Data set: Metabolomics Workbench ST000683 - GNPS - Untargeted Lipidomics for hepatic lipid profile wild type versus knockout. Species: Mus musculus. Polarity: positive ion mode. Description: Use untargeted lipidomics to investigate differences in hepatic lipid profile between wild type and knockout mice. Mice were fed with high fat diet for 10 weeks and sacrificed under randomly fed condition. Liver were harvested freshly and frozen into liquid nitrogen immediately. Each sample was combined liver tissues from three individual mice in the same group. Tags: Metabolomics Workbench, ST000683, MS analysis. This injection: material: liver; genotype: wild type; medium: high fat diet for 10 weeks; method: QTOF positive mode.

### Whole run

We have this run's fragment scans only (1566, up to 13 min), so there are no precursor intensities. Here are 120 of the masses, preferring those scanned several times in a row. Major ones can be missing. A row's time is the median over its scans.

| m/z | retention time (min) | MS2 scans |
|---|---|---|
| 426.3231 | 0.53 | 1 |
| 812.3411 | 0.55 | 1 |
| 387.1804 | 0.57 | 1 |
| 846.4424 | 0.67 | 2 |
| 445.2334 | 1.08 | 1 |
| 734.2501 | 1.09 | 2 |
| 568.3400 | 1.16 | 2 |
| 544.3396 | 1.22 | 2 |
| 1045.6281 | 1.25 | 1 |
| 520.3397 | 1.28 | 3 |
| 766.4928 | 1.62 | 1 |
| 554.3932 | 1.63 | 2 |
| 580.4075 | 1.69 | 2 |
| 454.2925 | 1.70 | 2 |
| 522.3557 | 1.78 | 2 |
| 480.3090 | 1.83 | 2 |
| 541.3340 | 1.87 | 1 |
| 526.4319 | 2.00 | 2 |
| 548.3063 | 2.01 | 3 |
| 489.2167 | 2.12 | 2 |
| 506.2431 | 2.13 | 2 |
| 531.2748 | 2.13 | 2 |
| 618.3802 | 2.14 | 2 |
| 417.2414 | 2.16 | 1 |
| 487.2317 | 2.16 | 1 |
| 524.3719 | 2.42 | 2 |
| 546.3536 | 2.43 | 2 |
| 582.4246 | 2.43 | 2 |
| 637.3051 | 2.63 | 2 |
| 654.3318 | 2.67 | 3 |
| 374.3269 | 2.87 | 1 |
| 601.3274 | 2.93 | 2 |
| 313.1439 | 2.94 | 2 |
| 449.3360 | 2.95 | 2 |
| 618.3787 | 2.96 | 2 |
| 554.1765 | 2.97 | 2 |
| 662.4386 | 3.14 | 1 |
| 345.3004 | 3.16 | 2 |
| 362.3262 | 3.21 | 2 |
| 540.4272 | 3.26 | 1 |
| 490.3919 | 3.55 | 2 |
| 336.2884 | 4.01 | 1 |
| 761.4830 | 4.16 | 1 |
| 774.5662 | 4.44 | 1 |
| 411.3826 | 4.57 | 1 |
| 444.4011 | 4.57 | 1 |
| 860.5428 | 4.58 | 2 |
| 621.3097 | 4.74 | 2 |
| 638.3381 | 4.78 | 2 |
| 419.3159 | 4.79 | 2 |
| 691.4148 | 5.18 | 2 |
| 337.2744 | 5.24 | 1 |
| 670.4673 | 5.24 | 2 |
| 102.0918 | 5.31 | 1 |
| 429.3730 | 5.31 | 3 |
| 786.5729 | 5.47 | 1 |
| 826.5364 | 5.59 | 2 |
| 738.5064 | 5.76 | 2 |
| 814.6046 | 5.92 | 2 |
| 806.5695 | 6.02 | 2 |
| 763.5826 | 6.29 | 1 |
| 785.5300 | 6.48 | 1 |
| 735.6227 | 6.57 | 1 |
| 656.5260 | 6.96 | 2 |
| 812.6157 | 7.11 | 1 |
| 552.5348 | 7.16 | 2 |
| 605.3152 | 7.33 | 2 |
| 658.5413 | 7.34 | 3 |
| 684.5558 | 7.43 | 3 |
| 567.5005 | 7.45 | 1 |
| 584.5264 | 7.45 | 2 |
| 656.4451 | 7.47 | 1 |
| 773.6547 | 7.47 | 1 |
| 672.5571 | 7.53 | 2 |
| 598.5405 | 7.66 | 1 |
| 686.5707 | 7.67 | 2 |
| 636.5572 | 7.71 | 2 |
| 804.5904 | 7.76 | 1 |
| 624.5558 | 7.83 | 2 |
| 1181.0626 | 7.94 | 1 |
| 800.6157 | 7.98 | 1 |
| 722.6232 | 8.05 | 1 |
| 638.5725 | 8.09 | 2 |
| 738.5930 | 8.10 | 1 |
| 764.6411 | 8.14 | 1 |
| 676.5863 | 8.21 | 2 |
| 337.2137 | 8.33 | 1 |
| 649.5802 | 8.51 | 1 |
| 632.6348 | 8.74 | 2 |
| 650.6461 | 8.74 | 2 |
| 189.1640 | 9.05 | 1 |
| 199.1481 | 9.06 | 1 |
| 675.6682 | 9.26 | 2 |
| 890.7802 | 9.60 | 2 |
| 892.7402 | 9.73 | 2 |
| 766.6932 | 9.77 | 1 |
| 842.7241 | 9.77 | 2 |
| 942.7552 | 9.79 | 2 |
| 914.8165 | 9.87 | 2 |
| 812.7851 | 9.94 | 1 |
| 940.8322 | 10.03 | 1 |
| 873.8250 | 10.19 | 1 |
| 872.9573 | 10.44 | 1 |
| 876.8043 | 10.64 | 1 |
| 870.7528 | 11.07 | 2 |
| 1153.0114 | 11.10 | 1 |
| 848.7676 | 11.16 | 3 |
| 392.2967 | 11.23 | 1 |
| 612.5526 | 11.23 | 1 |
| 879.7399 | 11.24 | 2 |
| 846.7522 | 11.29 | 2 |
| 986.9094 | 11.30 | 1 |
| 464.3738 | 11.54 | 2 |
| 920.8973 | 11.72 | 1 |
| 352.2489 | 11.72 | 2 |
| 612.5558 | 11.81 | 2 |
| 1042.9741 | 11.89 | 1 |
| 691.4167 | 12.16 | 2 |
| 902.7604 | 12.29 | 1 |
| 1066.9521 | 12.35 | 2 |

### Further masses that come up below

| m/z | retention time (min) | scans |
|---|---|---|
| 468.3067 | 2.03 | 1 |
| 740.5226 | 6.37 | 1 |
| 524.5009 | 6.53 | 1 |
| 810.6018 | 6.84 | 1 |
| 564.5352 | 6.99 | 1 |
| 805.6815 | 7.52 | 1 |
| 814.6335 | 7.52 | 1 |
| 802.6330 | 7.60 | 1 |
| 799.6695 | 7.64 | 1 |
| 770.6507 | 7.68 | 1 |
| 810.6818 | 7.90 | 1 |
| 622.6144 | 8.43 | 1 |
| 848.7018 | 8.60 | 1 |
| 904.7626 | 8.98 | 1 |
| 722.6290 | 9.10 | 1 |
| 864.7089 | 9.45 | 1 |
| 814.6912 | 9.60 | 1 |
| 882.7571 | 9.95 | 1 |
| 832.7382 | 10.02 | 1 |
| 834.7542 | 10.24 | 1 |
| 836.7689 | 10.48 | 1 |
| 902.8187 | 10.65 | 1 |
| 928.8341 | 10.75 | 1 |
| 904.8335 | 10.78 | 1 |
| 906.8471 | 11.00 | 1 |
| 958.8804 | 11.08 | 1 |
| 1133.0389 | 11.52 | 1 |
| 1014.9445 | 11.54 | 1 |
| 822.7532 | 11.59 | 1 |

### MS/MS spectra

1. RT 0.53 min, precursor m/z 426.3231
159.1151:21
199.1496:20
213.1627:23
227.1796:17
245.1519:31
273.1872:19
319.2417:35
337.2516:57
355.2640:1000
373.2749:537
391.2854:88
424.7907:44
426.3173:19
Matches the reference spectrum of cholic acid. Formula C24H40O5, ion [M+NH4]+, structure CC(CCC(=O)O)C1CCC2C3C(O)CC4CC(O)CCC4(C)C3CC(O)C12C. Compound class: Lipids and lipid-like molecules / Steroids and steroid derivatives.
Peak formulas, by exact mass:
213.1627: C16H21+
227.1796: C17H23+
337.2516: C24H33O+
355.2640: C24H35O2+
373.2749: C24H37O3+ (loss of 2 H2O + NH3)
391.2854: C24H39O4+ (loss of H2O + NH3)
426.3173: C24H44NO5+ (precursor)

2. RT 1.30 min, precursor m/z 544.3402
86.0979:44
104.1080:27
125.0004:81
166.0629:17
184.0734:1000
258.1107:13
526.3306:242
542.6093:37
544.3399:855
[M+H]+ of LPC 20:4, C28H50NO7P (rule-based lipid annotation).
Peak formulas, by exact mass:
125.0004: C2H6O4P+
184.0734: C5H15NO4P+
526.3306: C28H49NO6P+ (loss of H2O)
544.3399: C28H51NO7P+ (precursor)

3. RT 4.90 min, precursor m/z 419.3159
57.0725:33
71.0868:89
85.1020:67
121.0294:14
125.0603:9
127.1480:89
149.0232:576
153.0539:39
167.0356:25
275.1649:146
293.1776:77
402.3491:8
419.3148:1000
[M+H]+ of C26H42O4; probably Diisononyl phthalate, CC(C)CCCCCCOC(=O)c1ccccc1C(=O)OCCCCCCC(C)C or a near isomer. Likely class: Benzene and substituted derivatives.
Peak formulas, by exact mass:
85.1020: C6H13+
127.1480: C9H19+
149.0232: C8H5O3+
153.0539: C8H9O3+
275.1649: C17H23O3+
419.3148: C26H43O4+ (precursor)

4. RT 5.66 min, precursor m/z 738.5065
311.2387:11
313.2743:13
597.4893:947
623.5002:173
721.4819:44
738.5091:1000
Level 3: PE 36:5 | C41H72NO8P | [M+H]+.
Peak formulas, by exact mass:
597.4893: C39H65O4+
623.5002: C37H70NO4P+•
721.4819: C41H70O8P+ (loss of NH3)
738.5091: C41H73NO8P+ (precursor)

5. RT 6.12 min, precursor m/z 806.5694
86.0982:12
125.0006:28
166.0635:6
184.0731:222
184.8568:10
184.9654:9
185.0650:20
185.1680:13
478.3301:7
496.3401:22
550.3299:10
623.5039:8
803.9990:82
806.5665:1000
PC 38:6, C46H80NO8P, [M+H]+; phosphatidylcholine by its class-specific fragments.
Peak formulas, by exact mass:
125.0006: C2H6O4P+
184.0731: C5H15NO4P+
550.3299: C30H49NO6P+
806.5665: C46H81NO8P+ (precursor)

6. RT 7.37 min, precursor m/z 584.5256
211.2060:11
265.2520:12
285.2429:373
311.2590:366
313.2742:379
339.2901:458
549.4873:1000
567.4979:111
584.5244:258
Level 3: DG 32:1 | C35H66O5 | [M+NH4]+.
Peak formulas, by exact mass:
285.2429: C17H33O3+
311.2590: C19H35O3+
313.2742: C19H37O3+
339.2901: C21H39O3+
549.4873: C35H65O4+ (loss of H2O + NH3)
567.4979: C35H67O5+ (loss of NH3)
584.5244: C35H70NO5+ (precursor)

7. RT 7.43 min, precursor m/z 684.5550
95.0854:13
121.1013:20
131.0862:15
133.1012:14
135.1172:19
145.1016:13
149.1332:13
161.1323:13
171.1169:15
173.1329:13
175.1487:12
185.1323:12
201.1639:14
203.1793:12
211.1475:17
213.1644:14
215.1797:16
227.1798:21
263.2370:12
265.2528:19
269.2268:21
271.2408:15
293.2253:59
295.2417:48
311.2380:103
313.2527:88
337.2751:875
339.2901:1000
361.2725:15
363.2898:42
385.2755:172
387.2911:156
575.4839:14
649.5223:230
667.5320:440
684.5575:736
diacylglycerol; DG 40:7; C43H70O5; [M+NH4]+.
Peak formulas, by exact mass:
293.2253: C22H29+
295.2417: C22H31+
311.2380: C22H31O+
313.2527: C22H33O+
337.2751: C21H37O3+
339.2901: C21H39O3+
363.2898: C23H39O3+
385.2755: C25H37O3+
387.2911: C25H39O3+
649.5223: C43H69O4+ (loss of H2O + NH3)
667.5320: C43H71O5+ (loss of NH3)
684.5575: C43H74NO5+ (precursor)

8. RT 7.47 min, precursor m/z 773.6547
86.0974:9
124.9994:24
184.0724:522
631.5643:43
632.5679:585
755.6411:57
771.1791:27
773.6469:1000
sphingomyelin; SM 39:1;O2; C44H89N2O6P; [M+H]+. Sum composition; the individual chains are not resolved.
Peak formulas, by exact mass:
124.9994: C2H6O4P+
184.0724: C5H15NO4P+
755.6411: C44H88N2O5P+ (loss of H2O)
773.6469: C44H90N2O6P+ (precursor)

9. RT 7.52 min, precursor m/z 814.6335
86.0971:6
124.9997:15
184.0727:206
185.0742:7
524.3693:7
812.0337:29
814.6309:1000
Fragments are those of a phosphatidylcholine. Mass fits PC 38:2, C46H88NO8P, as [M+H]+.
Peak formulas, by exact mass:
124.9997: C2H6O4P+
184.0727: C5H15NO4P+
814.6309: C46H89NO8P+ (precursor)

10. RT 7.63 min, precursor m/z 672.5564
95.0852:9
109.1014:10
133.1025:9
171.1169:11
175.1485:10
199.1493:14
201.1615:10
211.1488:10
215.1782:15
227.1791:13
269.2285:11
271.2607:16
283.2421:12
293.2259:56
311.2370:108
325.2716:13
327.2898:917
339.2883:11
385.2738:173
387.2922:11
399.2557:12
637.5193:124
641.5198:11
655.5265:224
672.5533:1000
Level 3: DG 17:0_22:6 | C42H70O5 | [M+NH4]+.
Peak formulas, by exact mass:
293.2259: C22H29+
311.2370: C22H31O+
327.2898: C20H39O3+
385.2738: C25H37O3+
637.5193: C42H69O4+ (loss of H2O + NH3)
655.5265: C42H71O5+ (loss of NH3)
672.5533: C42H74NO5+ (precursor)

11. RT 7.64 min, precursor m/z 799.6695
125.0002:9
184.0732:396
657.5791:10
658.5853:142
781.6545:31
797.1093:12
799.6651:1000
Fragments are those of a sphingomyelin. Mass fits SM 41:2;O2, C46H91N2O6P, as [M+H]+.
Peak formulas, by exact mass:
184.0732: C5H15NO4P+
781.6545: C46H90N2O5P+ (loss of H2O)
799.6651: C46H92N2O6P+ (precursor)

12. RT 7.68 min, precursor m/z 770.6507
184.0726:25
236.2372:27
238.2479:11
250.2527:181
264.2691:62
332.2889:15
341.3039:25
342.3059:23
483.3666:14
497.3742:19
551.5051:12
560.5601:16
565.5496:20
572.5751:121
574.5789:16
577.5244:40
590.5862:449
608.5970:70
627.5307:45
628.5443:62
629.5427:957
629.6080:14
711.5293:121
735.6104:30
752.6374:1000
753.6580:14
Probably HexCer 39:1;O2, C45H87NO8, as [M+H]+.
Peak formulas, by exact mass:
250.2527: C17H32N+
264.2691: C18H34N+
572.5751: C39H74NO+
590.5862: C39H76NO2+
608.5970: C39H78NO3+
752.6374: C45H86NO7+ (loss of H2O)

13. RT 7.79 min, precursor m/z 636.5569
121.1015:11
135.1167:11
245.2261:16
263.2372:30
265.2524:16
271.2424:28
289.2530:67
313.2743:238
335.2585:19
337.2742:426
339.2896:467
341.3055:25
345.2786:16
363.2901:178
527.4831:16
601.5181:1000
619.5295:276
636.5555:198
Level 3: DG 36:3 | C39H70O5 | [M+NH4]+.
Peak formulas, by exact mass:
289.2530: C20H33O+
313.2743: C19H37O3+
337.2742: C21H37O3+
339.2896: C21H39O3+
363.2901: C23H39O3+
601.5181: C39H69O4+ (loss of H2O + NH3)
619.5295: C39H71O5+ (loss of NH3)
636.5555: C39H74NO5+ (precursor)

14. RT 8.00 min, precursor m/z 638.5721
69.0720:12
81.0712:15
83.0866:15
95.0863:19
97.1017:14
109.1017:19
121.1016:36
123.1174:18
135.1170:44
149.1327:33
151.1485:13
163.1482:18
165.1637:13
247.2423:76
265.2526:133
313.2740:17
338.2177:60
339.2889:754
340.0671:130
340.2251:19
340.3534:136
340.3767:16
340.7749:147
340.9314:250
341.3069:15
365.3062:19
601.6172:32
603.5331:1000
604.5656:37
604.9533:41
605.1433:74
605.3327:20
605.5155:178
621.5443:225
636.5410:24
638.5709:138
Level 3: DG 18:1_18:1 | C39H72O5 | [M+NH4]+. Double-bond positions are not determined.
Peak formulas, by exact mass:
135.1170: C10H15+
247.2423: C18H31+
265.2526: C18H33O+
339.2889: C21H39O3+
603.5331: C39H71O4+ (loss of H2O + NH3)
621.5443: C39H73O5+ (loss of NH3)
638.5709: C39H76NO5+ (precursor)

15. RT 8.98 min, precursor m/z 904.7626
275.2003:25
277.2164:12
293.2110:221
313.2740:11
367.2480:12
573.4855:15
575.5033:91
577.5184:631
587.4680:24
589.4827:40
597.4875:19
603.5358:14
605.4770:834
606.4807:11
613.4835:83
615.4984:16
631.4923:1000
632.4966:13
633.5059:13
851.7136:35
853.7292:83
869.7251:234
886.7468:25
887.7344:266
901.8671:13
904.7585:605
[M+NH4]+ of C55H98O8. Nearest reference: TG 52:4;O2; the fit is partial. Belongs to triacylglycerol.
Peak formulas, by exact mass:
275.2003: C18H27O2+
277.2164: C18H29O2+
293.2110: C18H29O3+
313.2740: C19H37O3+
577.5184: C37H69O4+
587.4680: C37H63O5+
589.4827: C37H65O5+
603.5358: C39H71O4+
605.4770: C37H65O6+
615.4984: C39H67O5+
631.4923: C39H67O6+
904.7585: C55H102NO8+ (precursor)

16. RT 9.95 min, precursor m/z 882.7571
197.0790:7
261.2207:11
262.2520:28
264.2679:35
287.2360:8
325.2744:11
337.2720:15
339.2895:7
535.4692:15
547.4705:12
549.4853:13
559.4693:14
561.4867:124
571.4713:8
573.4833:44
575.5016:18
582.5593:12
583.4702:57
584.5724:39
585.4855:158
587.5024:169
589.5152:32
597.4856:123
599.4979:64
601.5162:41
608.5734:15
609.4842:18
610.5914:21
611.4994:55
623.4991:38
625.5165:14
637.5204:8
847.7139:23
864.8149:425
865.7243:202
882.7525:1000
triacylglycerol; TG 53:6; C56H96O6; [M+NH4]+. Sum composition; the individual chains are not resolved.
Peak formulas, by exact mass:
262.2520: C18H32N+
264.2679: C18H34N+
561.4867: C36H65O4+
573.4833: C37H65O4+
575.5016: C37H67O4+
583.4702: C38H63O4+
585.4855: C38H65O4+
587.5024: C38H67O4+
589.5152: C38H69O4+
597.4856: C39H65O4+
601.5162: C39H69O4+
609.4842: C40H65O4+
610.5914: C42H76NO+
611.4994: C40H67O4+
623.4991: C41H67O4+
847.7139: C56H95O5+ (loss of H2O + NH3)
865.7243: C56H97O6+ (loss of NH3)
882.7525: C56H100NO6+ (precursor)

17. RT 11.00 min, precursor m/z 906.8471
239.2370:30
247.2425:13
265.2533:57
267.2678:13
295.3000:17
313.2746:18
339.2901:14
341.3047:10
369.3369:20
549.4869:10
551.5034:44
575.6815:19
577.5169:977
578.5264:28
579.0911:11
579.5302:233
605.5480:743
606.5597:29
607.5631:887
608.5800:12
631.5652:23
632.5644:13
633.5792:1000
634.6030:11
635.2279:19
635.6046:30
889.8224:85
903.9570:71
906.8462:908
Level 3: TG 54:1 | C57H108O6 | [M+NH4]+.
Peak formulas, by exact mass:
265.2533: C18H33O+
551.5034: C35H67O4+
577.5169: C37H69O4+
579.5302: C37H71O4+
605.5480: C39H73O4+
607.5631: C39H75O4+
633.5792: C41H77O4+
889.8224: C57H109O6+ (loss of NH3)
906.8462: C57H112NO6+ (precursor)

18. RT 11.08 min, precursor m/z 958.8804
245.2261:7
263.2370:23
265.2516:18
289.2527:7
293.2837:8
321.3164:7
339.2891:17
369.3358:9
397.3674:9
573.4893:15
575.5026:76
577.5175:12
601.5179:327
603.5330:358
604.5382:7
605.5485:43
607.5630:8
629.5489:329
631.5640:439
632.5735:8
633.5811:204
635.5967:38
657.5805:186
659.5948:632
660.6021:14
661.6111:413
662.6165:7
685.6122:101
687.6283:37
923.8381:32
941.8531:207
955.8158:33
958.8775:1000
Lipid: TG 58:3 (C61H112O6, [M+NH4]+). Only the total of carbons and double bonds is known.
Peak formulas, by exact mass:
575.5026: C37H67O4+
601.5179: C39H69O4+
603.5330: C39H71O4+
605.5485: C39H73O4+
629.5489: C41H73O4+
631.5640: C41H75O4+
633.5811: C41H77O4+
635.5967: C41H79O4+
657.5805: C43H77O4+
659.5948: C43H79O4+
661.6111: C43H81O4+
685.6122: C45H81O4+
687.6283: C45H83O4+
923.8381: C61H111O5+ (loss of H2O + NH3)
941.8531: C61H113O6+ (loss of NH3)
958.8775: C61H116NO6+ (precursor)

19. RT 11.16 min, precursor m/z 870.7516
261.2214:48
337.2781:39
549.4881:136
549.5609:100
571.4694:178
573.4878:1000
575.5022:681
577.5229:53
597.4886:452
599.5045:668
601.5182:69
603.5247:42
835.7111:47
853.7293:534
Level 3: TG 52:5 | C55H96O6 | [M+NH4]+.
Peak formulas, by exact mass:
261.2214: C18H29O+
549.4881: C35H65O4+
549.5609: C37H73O2+
571.4694: C37H63O4+
573.4878: C37H65O4+
575.5022: C37H67O4+
597.4886: C39H65O4+
599.5045: C39H67O4+
601.5182: C39H69O4+
835.7111: C55H95O5+ (loss of H2O + NH3)
853.7293: C55H97O6+ (loss of NH3)

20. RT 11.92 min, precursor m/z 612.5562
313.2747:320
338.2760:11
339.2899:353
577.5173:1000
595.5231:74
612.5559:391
Lipid: DG 16:0_18:1 (C37H70O5, [M+NH4]+).
Peak formulas, by exact mass:
313.2747: C19H37O3+
339.2899: C21H39O3+
577.5173: C37H69O4+ (loss of H2O + NH3)
612.5559: C37H74NO5+ (precursor)

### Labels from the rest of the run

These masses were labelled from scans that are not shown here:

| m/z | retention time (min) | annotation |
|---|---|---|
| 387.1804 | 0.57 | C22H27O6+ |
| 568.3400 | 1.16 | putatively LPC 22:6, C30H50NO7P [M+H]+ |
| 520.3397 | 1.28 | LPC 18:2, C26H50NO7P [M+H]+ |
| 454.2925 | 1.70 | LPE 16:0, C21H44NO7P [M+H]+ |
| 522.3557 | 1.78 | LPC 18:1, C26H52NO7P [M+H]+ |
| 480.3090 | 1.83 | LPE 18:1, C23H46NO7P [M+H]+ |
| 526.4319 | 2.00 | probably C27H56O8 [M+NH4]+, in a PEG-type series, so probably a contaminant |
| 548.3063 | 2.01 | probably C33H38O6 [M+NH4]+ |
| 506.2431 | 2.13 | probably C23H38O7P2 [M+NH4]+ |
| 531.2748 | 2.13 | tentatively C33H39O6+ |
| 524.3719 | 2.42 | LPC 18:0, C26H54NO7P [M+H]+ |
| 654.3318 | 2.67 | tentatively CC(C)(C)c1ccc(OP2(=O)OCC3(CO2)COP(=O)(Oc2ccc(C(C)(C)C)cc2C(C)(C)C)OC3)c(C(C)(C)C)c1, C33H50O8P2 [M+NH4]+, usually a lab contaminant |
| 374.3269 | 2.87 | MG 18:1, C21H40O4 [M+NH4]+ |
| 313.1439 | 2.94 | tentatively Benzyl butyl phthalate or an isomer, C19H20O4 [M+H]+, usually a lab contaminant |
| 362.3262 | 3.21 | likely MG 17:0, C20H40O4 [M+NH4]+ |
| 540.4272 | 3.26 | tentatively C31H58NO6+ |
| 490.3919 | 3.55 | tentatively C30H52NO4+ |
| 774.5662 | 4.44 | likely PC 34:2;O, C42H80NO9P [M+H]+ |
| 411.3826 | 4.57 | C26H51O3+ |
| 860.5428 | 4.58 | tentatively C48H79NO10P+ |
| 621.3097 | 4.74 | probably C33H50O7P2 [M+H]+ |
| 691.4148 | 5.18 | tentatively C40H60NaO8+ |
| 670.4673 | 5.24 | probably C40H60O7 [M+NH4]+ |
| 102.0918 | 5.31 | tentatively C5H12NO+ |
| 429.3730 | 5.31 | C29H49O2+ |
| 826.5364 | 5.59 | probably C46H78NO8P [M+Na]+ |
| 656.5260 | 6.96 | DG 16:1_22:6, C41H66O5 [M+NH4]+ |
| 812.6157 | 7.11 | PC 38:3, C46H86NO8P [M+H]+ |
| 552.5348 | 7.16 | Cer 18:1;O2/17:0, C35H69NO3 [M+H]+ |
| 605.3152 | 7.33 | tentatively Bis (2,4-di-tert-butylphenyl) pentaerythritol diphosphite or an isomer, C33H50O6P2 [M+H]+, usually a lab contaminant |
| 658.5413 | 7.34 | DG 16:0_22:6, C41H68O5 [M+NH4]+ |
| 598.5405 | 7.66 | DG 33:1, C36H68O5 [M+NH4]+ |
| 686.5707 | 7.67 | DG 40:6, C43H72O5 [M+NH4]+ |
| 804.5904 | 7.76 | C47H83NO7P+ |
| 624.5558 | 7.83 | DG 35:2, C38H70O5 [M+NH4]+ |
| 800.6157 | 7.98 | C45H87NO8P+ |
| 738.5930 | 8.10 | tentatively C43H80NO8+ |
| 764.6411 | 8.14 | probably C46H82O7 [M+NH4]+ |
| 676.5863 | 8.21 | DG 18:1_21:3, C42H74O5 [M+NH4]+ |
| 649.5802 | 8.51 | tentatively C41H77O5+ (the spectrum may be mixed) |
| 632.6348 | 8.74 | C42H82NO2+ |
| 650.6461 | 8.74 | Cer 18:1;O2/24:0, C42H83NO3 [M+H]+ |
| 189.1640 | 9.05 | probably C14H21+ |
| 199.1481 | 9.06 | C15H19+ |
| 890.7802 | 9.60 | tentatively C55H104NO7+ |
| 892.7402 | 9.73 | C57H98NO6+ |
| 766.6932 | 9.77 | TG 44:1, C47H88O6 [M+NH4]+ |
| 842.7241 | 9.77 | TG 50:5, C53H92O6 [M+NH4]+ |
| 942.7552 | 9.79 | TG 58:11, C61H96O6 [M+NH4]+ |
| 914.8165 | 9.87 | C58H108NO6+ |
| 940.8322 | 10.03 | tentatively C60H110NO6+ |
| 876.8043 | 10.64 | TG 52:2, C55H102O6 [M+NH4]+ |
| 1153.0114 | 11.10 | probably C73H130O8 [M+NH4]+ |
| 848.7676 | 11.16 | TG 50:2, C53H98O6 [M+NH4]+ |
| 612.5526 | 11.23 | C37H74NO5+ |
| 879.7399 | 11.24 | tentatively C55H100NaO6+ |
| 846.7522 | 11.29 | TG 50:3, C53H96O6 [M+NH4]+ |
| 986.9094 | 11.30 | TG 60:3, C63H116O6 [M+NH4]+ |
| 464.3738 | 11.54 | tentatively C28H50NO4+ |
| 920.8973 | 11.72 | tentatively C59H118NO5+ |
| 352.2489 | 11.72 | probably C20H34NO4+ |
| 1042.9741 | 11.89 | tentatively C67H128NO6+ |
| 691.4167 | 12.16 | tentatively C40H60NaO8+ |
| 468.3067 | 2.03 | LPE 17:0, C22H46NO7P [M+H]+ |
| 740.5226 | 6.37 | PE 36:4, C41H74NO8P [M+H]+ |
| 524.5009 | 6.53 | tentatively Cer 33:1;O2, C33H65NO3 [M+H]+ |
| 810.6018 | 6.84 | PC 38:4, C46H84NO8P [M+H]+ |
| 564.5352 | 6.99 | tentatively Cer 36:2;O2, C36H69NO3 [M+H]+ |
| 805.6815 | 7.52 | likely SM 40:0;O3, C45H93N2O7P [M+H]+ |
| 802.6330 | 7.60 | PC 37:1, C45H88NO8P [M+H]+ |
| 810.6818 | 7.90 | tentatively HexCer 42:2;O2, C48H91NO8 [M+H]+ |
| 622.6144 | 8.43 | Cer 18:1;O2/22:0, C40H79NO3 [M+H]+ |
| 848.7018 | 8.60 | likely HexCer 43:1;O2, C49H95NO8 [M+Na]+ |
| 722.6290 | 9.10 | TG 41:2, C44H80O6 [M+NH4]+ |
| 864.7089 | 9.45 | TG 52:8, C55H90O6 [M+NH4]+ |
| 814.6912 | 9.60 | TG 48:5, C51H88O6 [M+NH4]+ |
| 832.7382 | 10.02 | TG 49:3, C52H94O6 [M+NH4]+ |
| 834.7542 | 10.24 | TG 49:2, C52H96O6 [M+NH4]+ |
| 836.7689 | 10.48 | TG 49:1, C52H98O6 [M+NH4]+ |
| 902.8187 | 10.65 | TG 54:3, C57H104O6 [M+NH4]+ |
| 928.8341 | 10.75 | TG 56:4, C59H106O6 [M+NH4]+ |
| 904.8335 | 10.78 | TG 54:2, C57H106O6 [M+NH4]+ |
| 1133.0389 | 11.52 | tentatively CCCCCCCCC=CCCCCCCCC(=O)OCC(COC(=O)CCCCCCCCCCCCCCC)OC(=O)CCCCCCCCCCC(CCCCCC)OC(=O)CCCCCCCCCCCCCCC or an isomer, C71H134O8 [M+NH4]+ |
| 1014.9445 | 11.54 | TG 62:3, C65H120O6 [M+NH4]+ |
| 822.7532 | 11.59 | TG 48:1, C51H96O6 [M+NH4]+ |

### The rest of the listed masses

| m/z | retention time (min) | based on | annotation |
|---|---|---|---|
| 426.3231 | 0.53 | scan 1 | putatively cholic acid, C24H40O5 [M+NH4]+ |
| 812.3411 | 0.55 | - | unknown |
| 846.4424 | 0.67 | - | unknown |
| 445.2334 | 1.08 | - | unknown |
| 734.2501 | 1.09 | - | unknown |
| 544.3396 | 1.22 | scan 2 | LPC 20:4, C28H50NO7P [M+H]+ |
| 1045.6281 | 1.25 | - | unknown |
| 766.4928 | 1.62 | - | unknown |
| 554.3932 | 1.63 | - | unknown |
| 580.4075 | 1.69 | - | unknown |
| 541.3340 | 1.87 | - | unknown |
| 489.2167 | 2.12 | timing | probably [M+H]+ of the molecule that gives 506.2431 (C23H38O7P2) |
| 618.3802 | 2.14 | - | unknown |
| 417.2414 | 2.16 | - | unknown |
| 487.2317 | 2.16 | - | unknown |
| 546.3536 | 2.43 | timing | probably [M+Na]+ of the molecule that gives 524.3719 (LPC 18:0) |
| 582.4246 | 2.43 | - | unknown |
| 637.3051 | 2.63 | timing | probably [M+H]+ of the molecule that gives 654.3318 (C33H50O8P2), usually a lab contaminant |
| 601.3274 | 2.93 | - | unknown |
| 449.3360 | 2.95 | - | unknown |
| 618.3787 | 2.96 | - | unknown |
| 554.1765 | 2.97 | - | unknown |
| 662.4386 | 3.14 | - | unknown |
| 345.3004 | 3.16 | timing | probably [M+H]+ of the molecule that gives 362.3262 (likely MG 17:0) |
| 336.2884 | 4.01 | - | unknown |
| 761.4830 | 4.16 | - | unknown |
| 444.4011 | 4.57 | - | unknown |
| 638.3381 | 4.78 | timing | probably [M+NH4]+ of the molecule that gives 621.3097 (C33H50O7P2) |
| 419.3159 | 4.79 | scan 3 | likely Diisononyl phthalate or an isomer, C26H42O4 [M+H]+, usually a lab contaminant |
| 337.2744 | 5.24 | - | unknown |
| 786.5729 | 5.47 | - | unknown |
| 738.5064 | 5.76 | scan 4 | PE 36:5, C41H72NO8P [M+H]+ |
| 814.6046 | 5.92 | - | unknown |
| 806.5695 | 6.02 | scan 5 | PC 38:6, C46H80NO8P [M+H]+ |
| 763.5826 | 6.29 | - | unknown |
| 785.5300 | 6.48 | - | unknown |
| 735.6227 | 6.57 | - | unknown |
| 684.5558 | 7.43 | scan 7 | DG 40:7, C43H70O5 [M+NH4]+ |
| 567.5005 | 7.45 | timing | probably [M+H]+ of the molecule that gives 584.5264 (DG 32:1) |
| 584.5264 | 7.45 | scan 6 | DG 32:1, C35H66O5 [M+NH4]+ |
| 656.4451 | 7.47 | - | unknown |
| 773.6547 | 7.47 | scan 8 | SM 39:1;O2, C44H89N2O6P [M+H]+ |
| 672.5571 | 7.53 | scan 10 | DG 17:0_22:6, C42H70O5 [M+NH4]+ |
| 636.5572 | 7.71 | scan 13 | DG 36:3, C39H70O5 [M+NH4]+ |
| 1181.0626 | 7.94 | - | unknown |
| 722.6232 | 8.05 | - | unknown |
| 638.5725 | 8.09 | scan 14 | DG 18:1_18:1, C39H72O5 [M+NH4]+ |
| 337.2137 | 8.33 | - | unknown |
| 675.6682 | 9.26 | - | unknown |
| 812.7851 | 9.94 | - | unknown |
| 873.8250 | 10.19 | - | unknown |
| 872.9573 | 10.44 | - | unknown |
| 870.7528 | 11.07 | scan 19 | TG 52:5, C55H96O6 [M+NH4]+ |
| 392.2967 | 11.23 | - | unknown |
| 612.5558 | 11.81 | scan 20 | DG 16:0_18:1, C37H70O5 [M+NH4]+ |
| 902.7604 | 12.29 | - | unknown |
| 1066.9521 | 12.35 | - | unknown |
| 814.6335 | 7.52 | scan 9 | PC 38:2, C46H88NO8P [M+H]+ |
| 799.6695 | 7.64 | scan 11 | SM 41:2;O2, C46H91N2O6P [M+H]+ |
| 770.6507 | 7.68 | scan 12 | likely HexCer 39:1;O2, C45H87NO8 [M+H]+ |
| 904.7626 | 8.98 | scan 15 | tentatively TG 52:4;O2 or an isomer, C55H98O8 [M+NH4]+ |
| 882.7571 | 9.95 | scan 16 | TG 53:6, C56H96O6 [M+NH4]+ |
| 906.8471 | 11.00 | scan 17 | TG 54:1, C57H108O6 [M+NH4]+ |
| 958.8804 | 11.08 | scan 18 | TG 58:3, C61H112O6 [M+NH4]+ |

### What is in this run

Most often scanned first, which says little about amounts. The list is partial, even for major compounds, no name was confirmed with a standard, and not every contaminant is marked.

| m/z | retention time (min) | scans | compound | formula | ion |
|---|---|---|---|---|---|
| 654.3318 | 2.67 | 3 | tentatively CC(C)(C)c1ccc(OP2(=O)OCC3(CO2)COP(=O)(Oc2ccc(C(C)(C)C)cc2C(C)(C)C)OC3)c(C(C)(C)C)c1, usually a lab contaminant | C33H50O8P2 | [M+NH4]+ |
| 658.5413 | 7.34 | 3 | DG 16:0_22:6 | C41H68O5 | [M+NH4]+ |
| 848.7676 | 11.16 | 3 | TG 50:2 | C53H98O6 | [M+NH4]+ |
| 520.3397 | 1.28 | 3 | LPC 18:2 | C26H50NO7P | [M+H]+ |
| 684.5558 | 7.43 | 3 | DG 40:7 | C43H70O5 | [M+NH4]+ |
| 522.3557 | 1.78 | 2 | LPC 18:1 | C26H52NO7P | [M+H]+ |
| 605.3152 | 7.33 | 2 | tentatively Bis (2,4-di-tert-butylphenyl) pentaerythritol diphosphite or an isomer, usually a lab contaminant | C33H50O6P2 | [M+H]+ |
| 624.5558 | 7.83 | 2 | DG 35:2 | C38H70O5 | [M+NH4]+ |
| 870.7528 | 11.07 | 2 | TG 52:5 | C55H96O6 | [M+NH4]+ |
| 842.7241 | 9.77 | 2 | TG 50:5 | C53H92O6 | [M+NH4]+ |
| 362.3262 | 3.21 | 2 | likely MG 17:0 | C20H40O4 | [M+NH4]+ |
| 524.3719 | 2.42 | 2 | LPC 18:0 | C26H54NO7P | [M+H]+ |
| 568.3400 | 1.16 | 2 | putatively LPC 22:6 | C30H50NO7P | [M+H]+ |
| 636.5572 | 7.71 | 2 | DG 36:3 | C39H70O5 | [M+NH4]+ |
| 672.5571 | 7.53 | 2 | DG 17:0_22:6 | C42H70O5 | [M+NH4]+ |
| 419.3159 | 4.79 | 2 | likely Diisononyl phthalate or an isomer, usually a lab contaminant | C26H42O4 | [M+H]+ |
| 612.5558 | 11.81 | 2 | DG 16:0_18:1 | C37H70O5 | [M+NH4]+ |
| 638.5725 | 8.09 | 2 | DG 18:1_18:1 | C39H72O5 | [M+NH4]+ |
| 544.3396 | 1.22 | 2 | LPC 20:4 | C28H50NO7P | [M+H]+ |
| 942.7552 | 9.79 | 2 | TG 58:11 | C61H96O6 | [M+NH4]+ |
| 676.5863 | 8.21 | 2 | DG 18:1_21:3 | C42H74O5 | [M+NH4]+ |
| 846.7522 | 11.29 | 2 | TG 50:3 | C53H96O6 | [M+NH4]+ |
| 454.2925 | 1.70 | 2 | LPE 16:0 | C21H44NO7P | [M+H]+ |
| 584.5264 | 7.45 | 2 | DG 32:1 | C35H66O5 | [M+NH4]+ |
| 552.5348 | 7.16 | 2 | Cer 18:1;O2/17:0 | C35H69NO3 | [M+H]+ |
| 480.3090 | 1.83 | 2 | LPE 18:1 | C23H46NO7P | [M+H]+ |
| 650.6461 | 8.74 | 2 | Cer 18:1;O2/24:0 | C42H83NO3 | [M+H]+ |
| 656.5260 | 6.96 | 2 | DG 16:1_22:6 | C41H66O5 | [M+NH4]+ |
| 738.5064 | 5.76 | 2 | PE 36:5 | C41H72NO8P | [M+H]+ |
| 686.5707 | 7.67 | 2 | DG 40:6 | C43H72O5 | [M+NH4]+ |
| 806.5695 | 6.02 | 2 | PC 38:6 | C46H80NO8P | [M+H]+ |
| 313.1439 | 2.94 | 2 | tentatively Benzyl butyl phthalate or an isomer, usually a lab contaminant | C19H20O4 | [M+H]+ |
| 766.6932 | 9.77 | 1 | TG 44:1 | C47H88O6 | [M+NH4]+ |
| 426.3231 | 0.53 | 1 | putatively cholic acid | C24H40O5 | [M+NH4]+ |
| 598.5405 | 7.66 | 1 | DG 33:1 | C36H68O5 | [M+NH4]+ |
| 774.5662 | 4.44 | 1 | likely PC 34:2;O | C42H80NO9P | [M+H]+ |
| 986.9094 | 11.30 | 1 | TG 60:3 | C63H116O6 | [M+NH4]+ |
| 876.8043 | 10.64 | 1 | TG 52:2 | C55H102O6 | [M+NH4]+ |
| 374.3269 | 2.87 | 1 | MG 18:1 | C21H40O4 | [M+NH4]+ |
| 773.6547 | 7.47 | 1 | SM 39:1;O2 | C44H89N2O6P | [M+H]+ |
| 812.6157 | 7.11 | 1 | PC 38:3 | C46H86NO8P | [M+H]+ |
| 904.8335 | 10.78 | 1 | TG 54:2 | C57H106O6 | [M+NH4]+ |
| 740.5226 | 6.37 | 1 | PE 36:4 | C41H74NO8P | [M+H]+ |
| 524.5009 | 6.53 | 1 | tentatively Cer 33:1;O2 | C33H65NO3 | [M+H]+ |
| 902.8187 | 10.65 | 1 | TG 54:3 | C57H104O6 | [M+NH4]+ |
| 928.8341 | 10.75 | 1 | TG 56:4 | C59H106O6 | [M+NH4]+ |
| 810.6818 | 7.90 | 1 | tentatively HexCer 42:2;O2 | C48H91NO8 | [M+H]+ |
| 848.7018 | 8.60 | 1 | likely HexCer 43:1;O2 | C49H95NO8 | [M+Na]+ |
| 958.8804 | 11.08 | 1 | TG 58:3 | C61H112O6 | [M+NH4]+ |
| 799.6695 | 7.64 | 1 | SM 41:2;O2 | C46H91N2O6P | [M+H]+ |
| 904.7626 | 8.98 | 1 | tentatively TG 52:4;O2 or an isomer | C55H98O8 | [M+NH4]+ |
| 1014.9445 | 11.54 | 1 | TG 62:3 | C65H120O6 | [M+NH4]+ |
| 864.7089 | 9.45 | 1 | TG 52:8 | C55H90O6 | [M+NH4]+ |
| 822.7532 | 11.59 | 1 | TG 48:1 | C51H96O6 | [M+NH4]+ |
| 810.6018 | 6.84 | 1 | PC 38:4 | C46H84NO8P | [M+H]+ |
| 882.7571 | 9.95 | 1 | TG 53:6 | C56H96O6 | [M+NH4]+ |
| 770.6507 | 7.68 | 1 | likely HexCer 39:1;O2 | C45H87NO8 | [M+H]+ |
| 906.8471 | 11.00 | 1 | TG 54:1 | C57H108O6 | [M+NH4]+ |
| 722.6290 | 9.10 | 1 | TG 41:2 | C44H80O6 | [M+NH4]+ |
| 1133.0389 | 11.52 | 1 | tentatively CCCCCCCCC=CCCCCCCCC(=O)OCC(COC(=O)CCCCCCCCCCCCCCC)OC(=O)CCCCCCCCCCC(CCCCCC)OC(=O)CCCCCCCCCCCCCCC or an isomer | C71H134O8 | [M+NH4]+ |
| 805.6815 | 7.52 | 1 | likely SM 40:0;O3 | C45H93N2O7P | [M+H]+ |
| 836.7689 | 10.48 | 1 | TG 49:1 | C52H98O6 | [M+NH4]+ |
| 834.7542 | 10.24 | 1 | TG 49:2 | C52H96O6 | [M+NH4]+ |
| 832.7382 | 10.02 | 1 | TG 49:3 | C52H94O6 | [M+NH4]+ |
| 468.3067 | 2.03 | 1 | LPE 17:0 | C22H46NO7P | [M+H]+ |
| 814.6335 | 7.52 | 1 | PC 38:2 | C46H88NO8P | [M+H]+ |
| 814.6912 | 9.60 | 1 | TG 48:5 | C51H88O6 | [M+NH4]+ |
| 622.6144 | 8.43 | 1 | Cer 18:1;O2/22:0 | C40H79NO3 | [M+H]+ |
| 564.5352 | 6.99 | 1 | tentatively Cer 36:2;O2 | C36H69NO3 | [M+H]+ |
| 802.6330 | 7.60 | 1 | PC 37:1 | C45H88NO8P | [M+H]+ |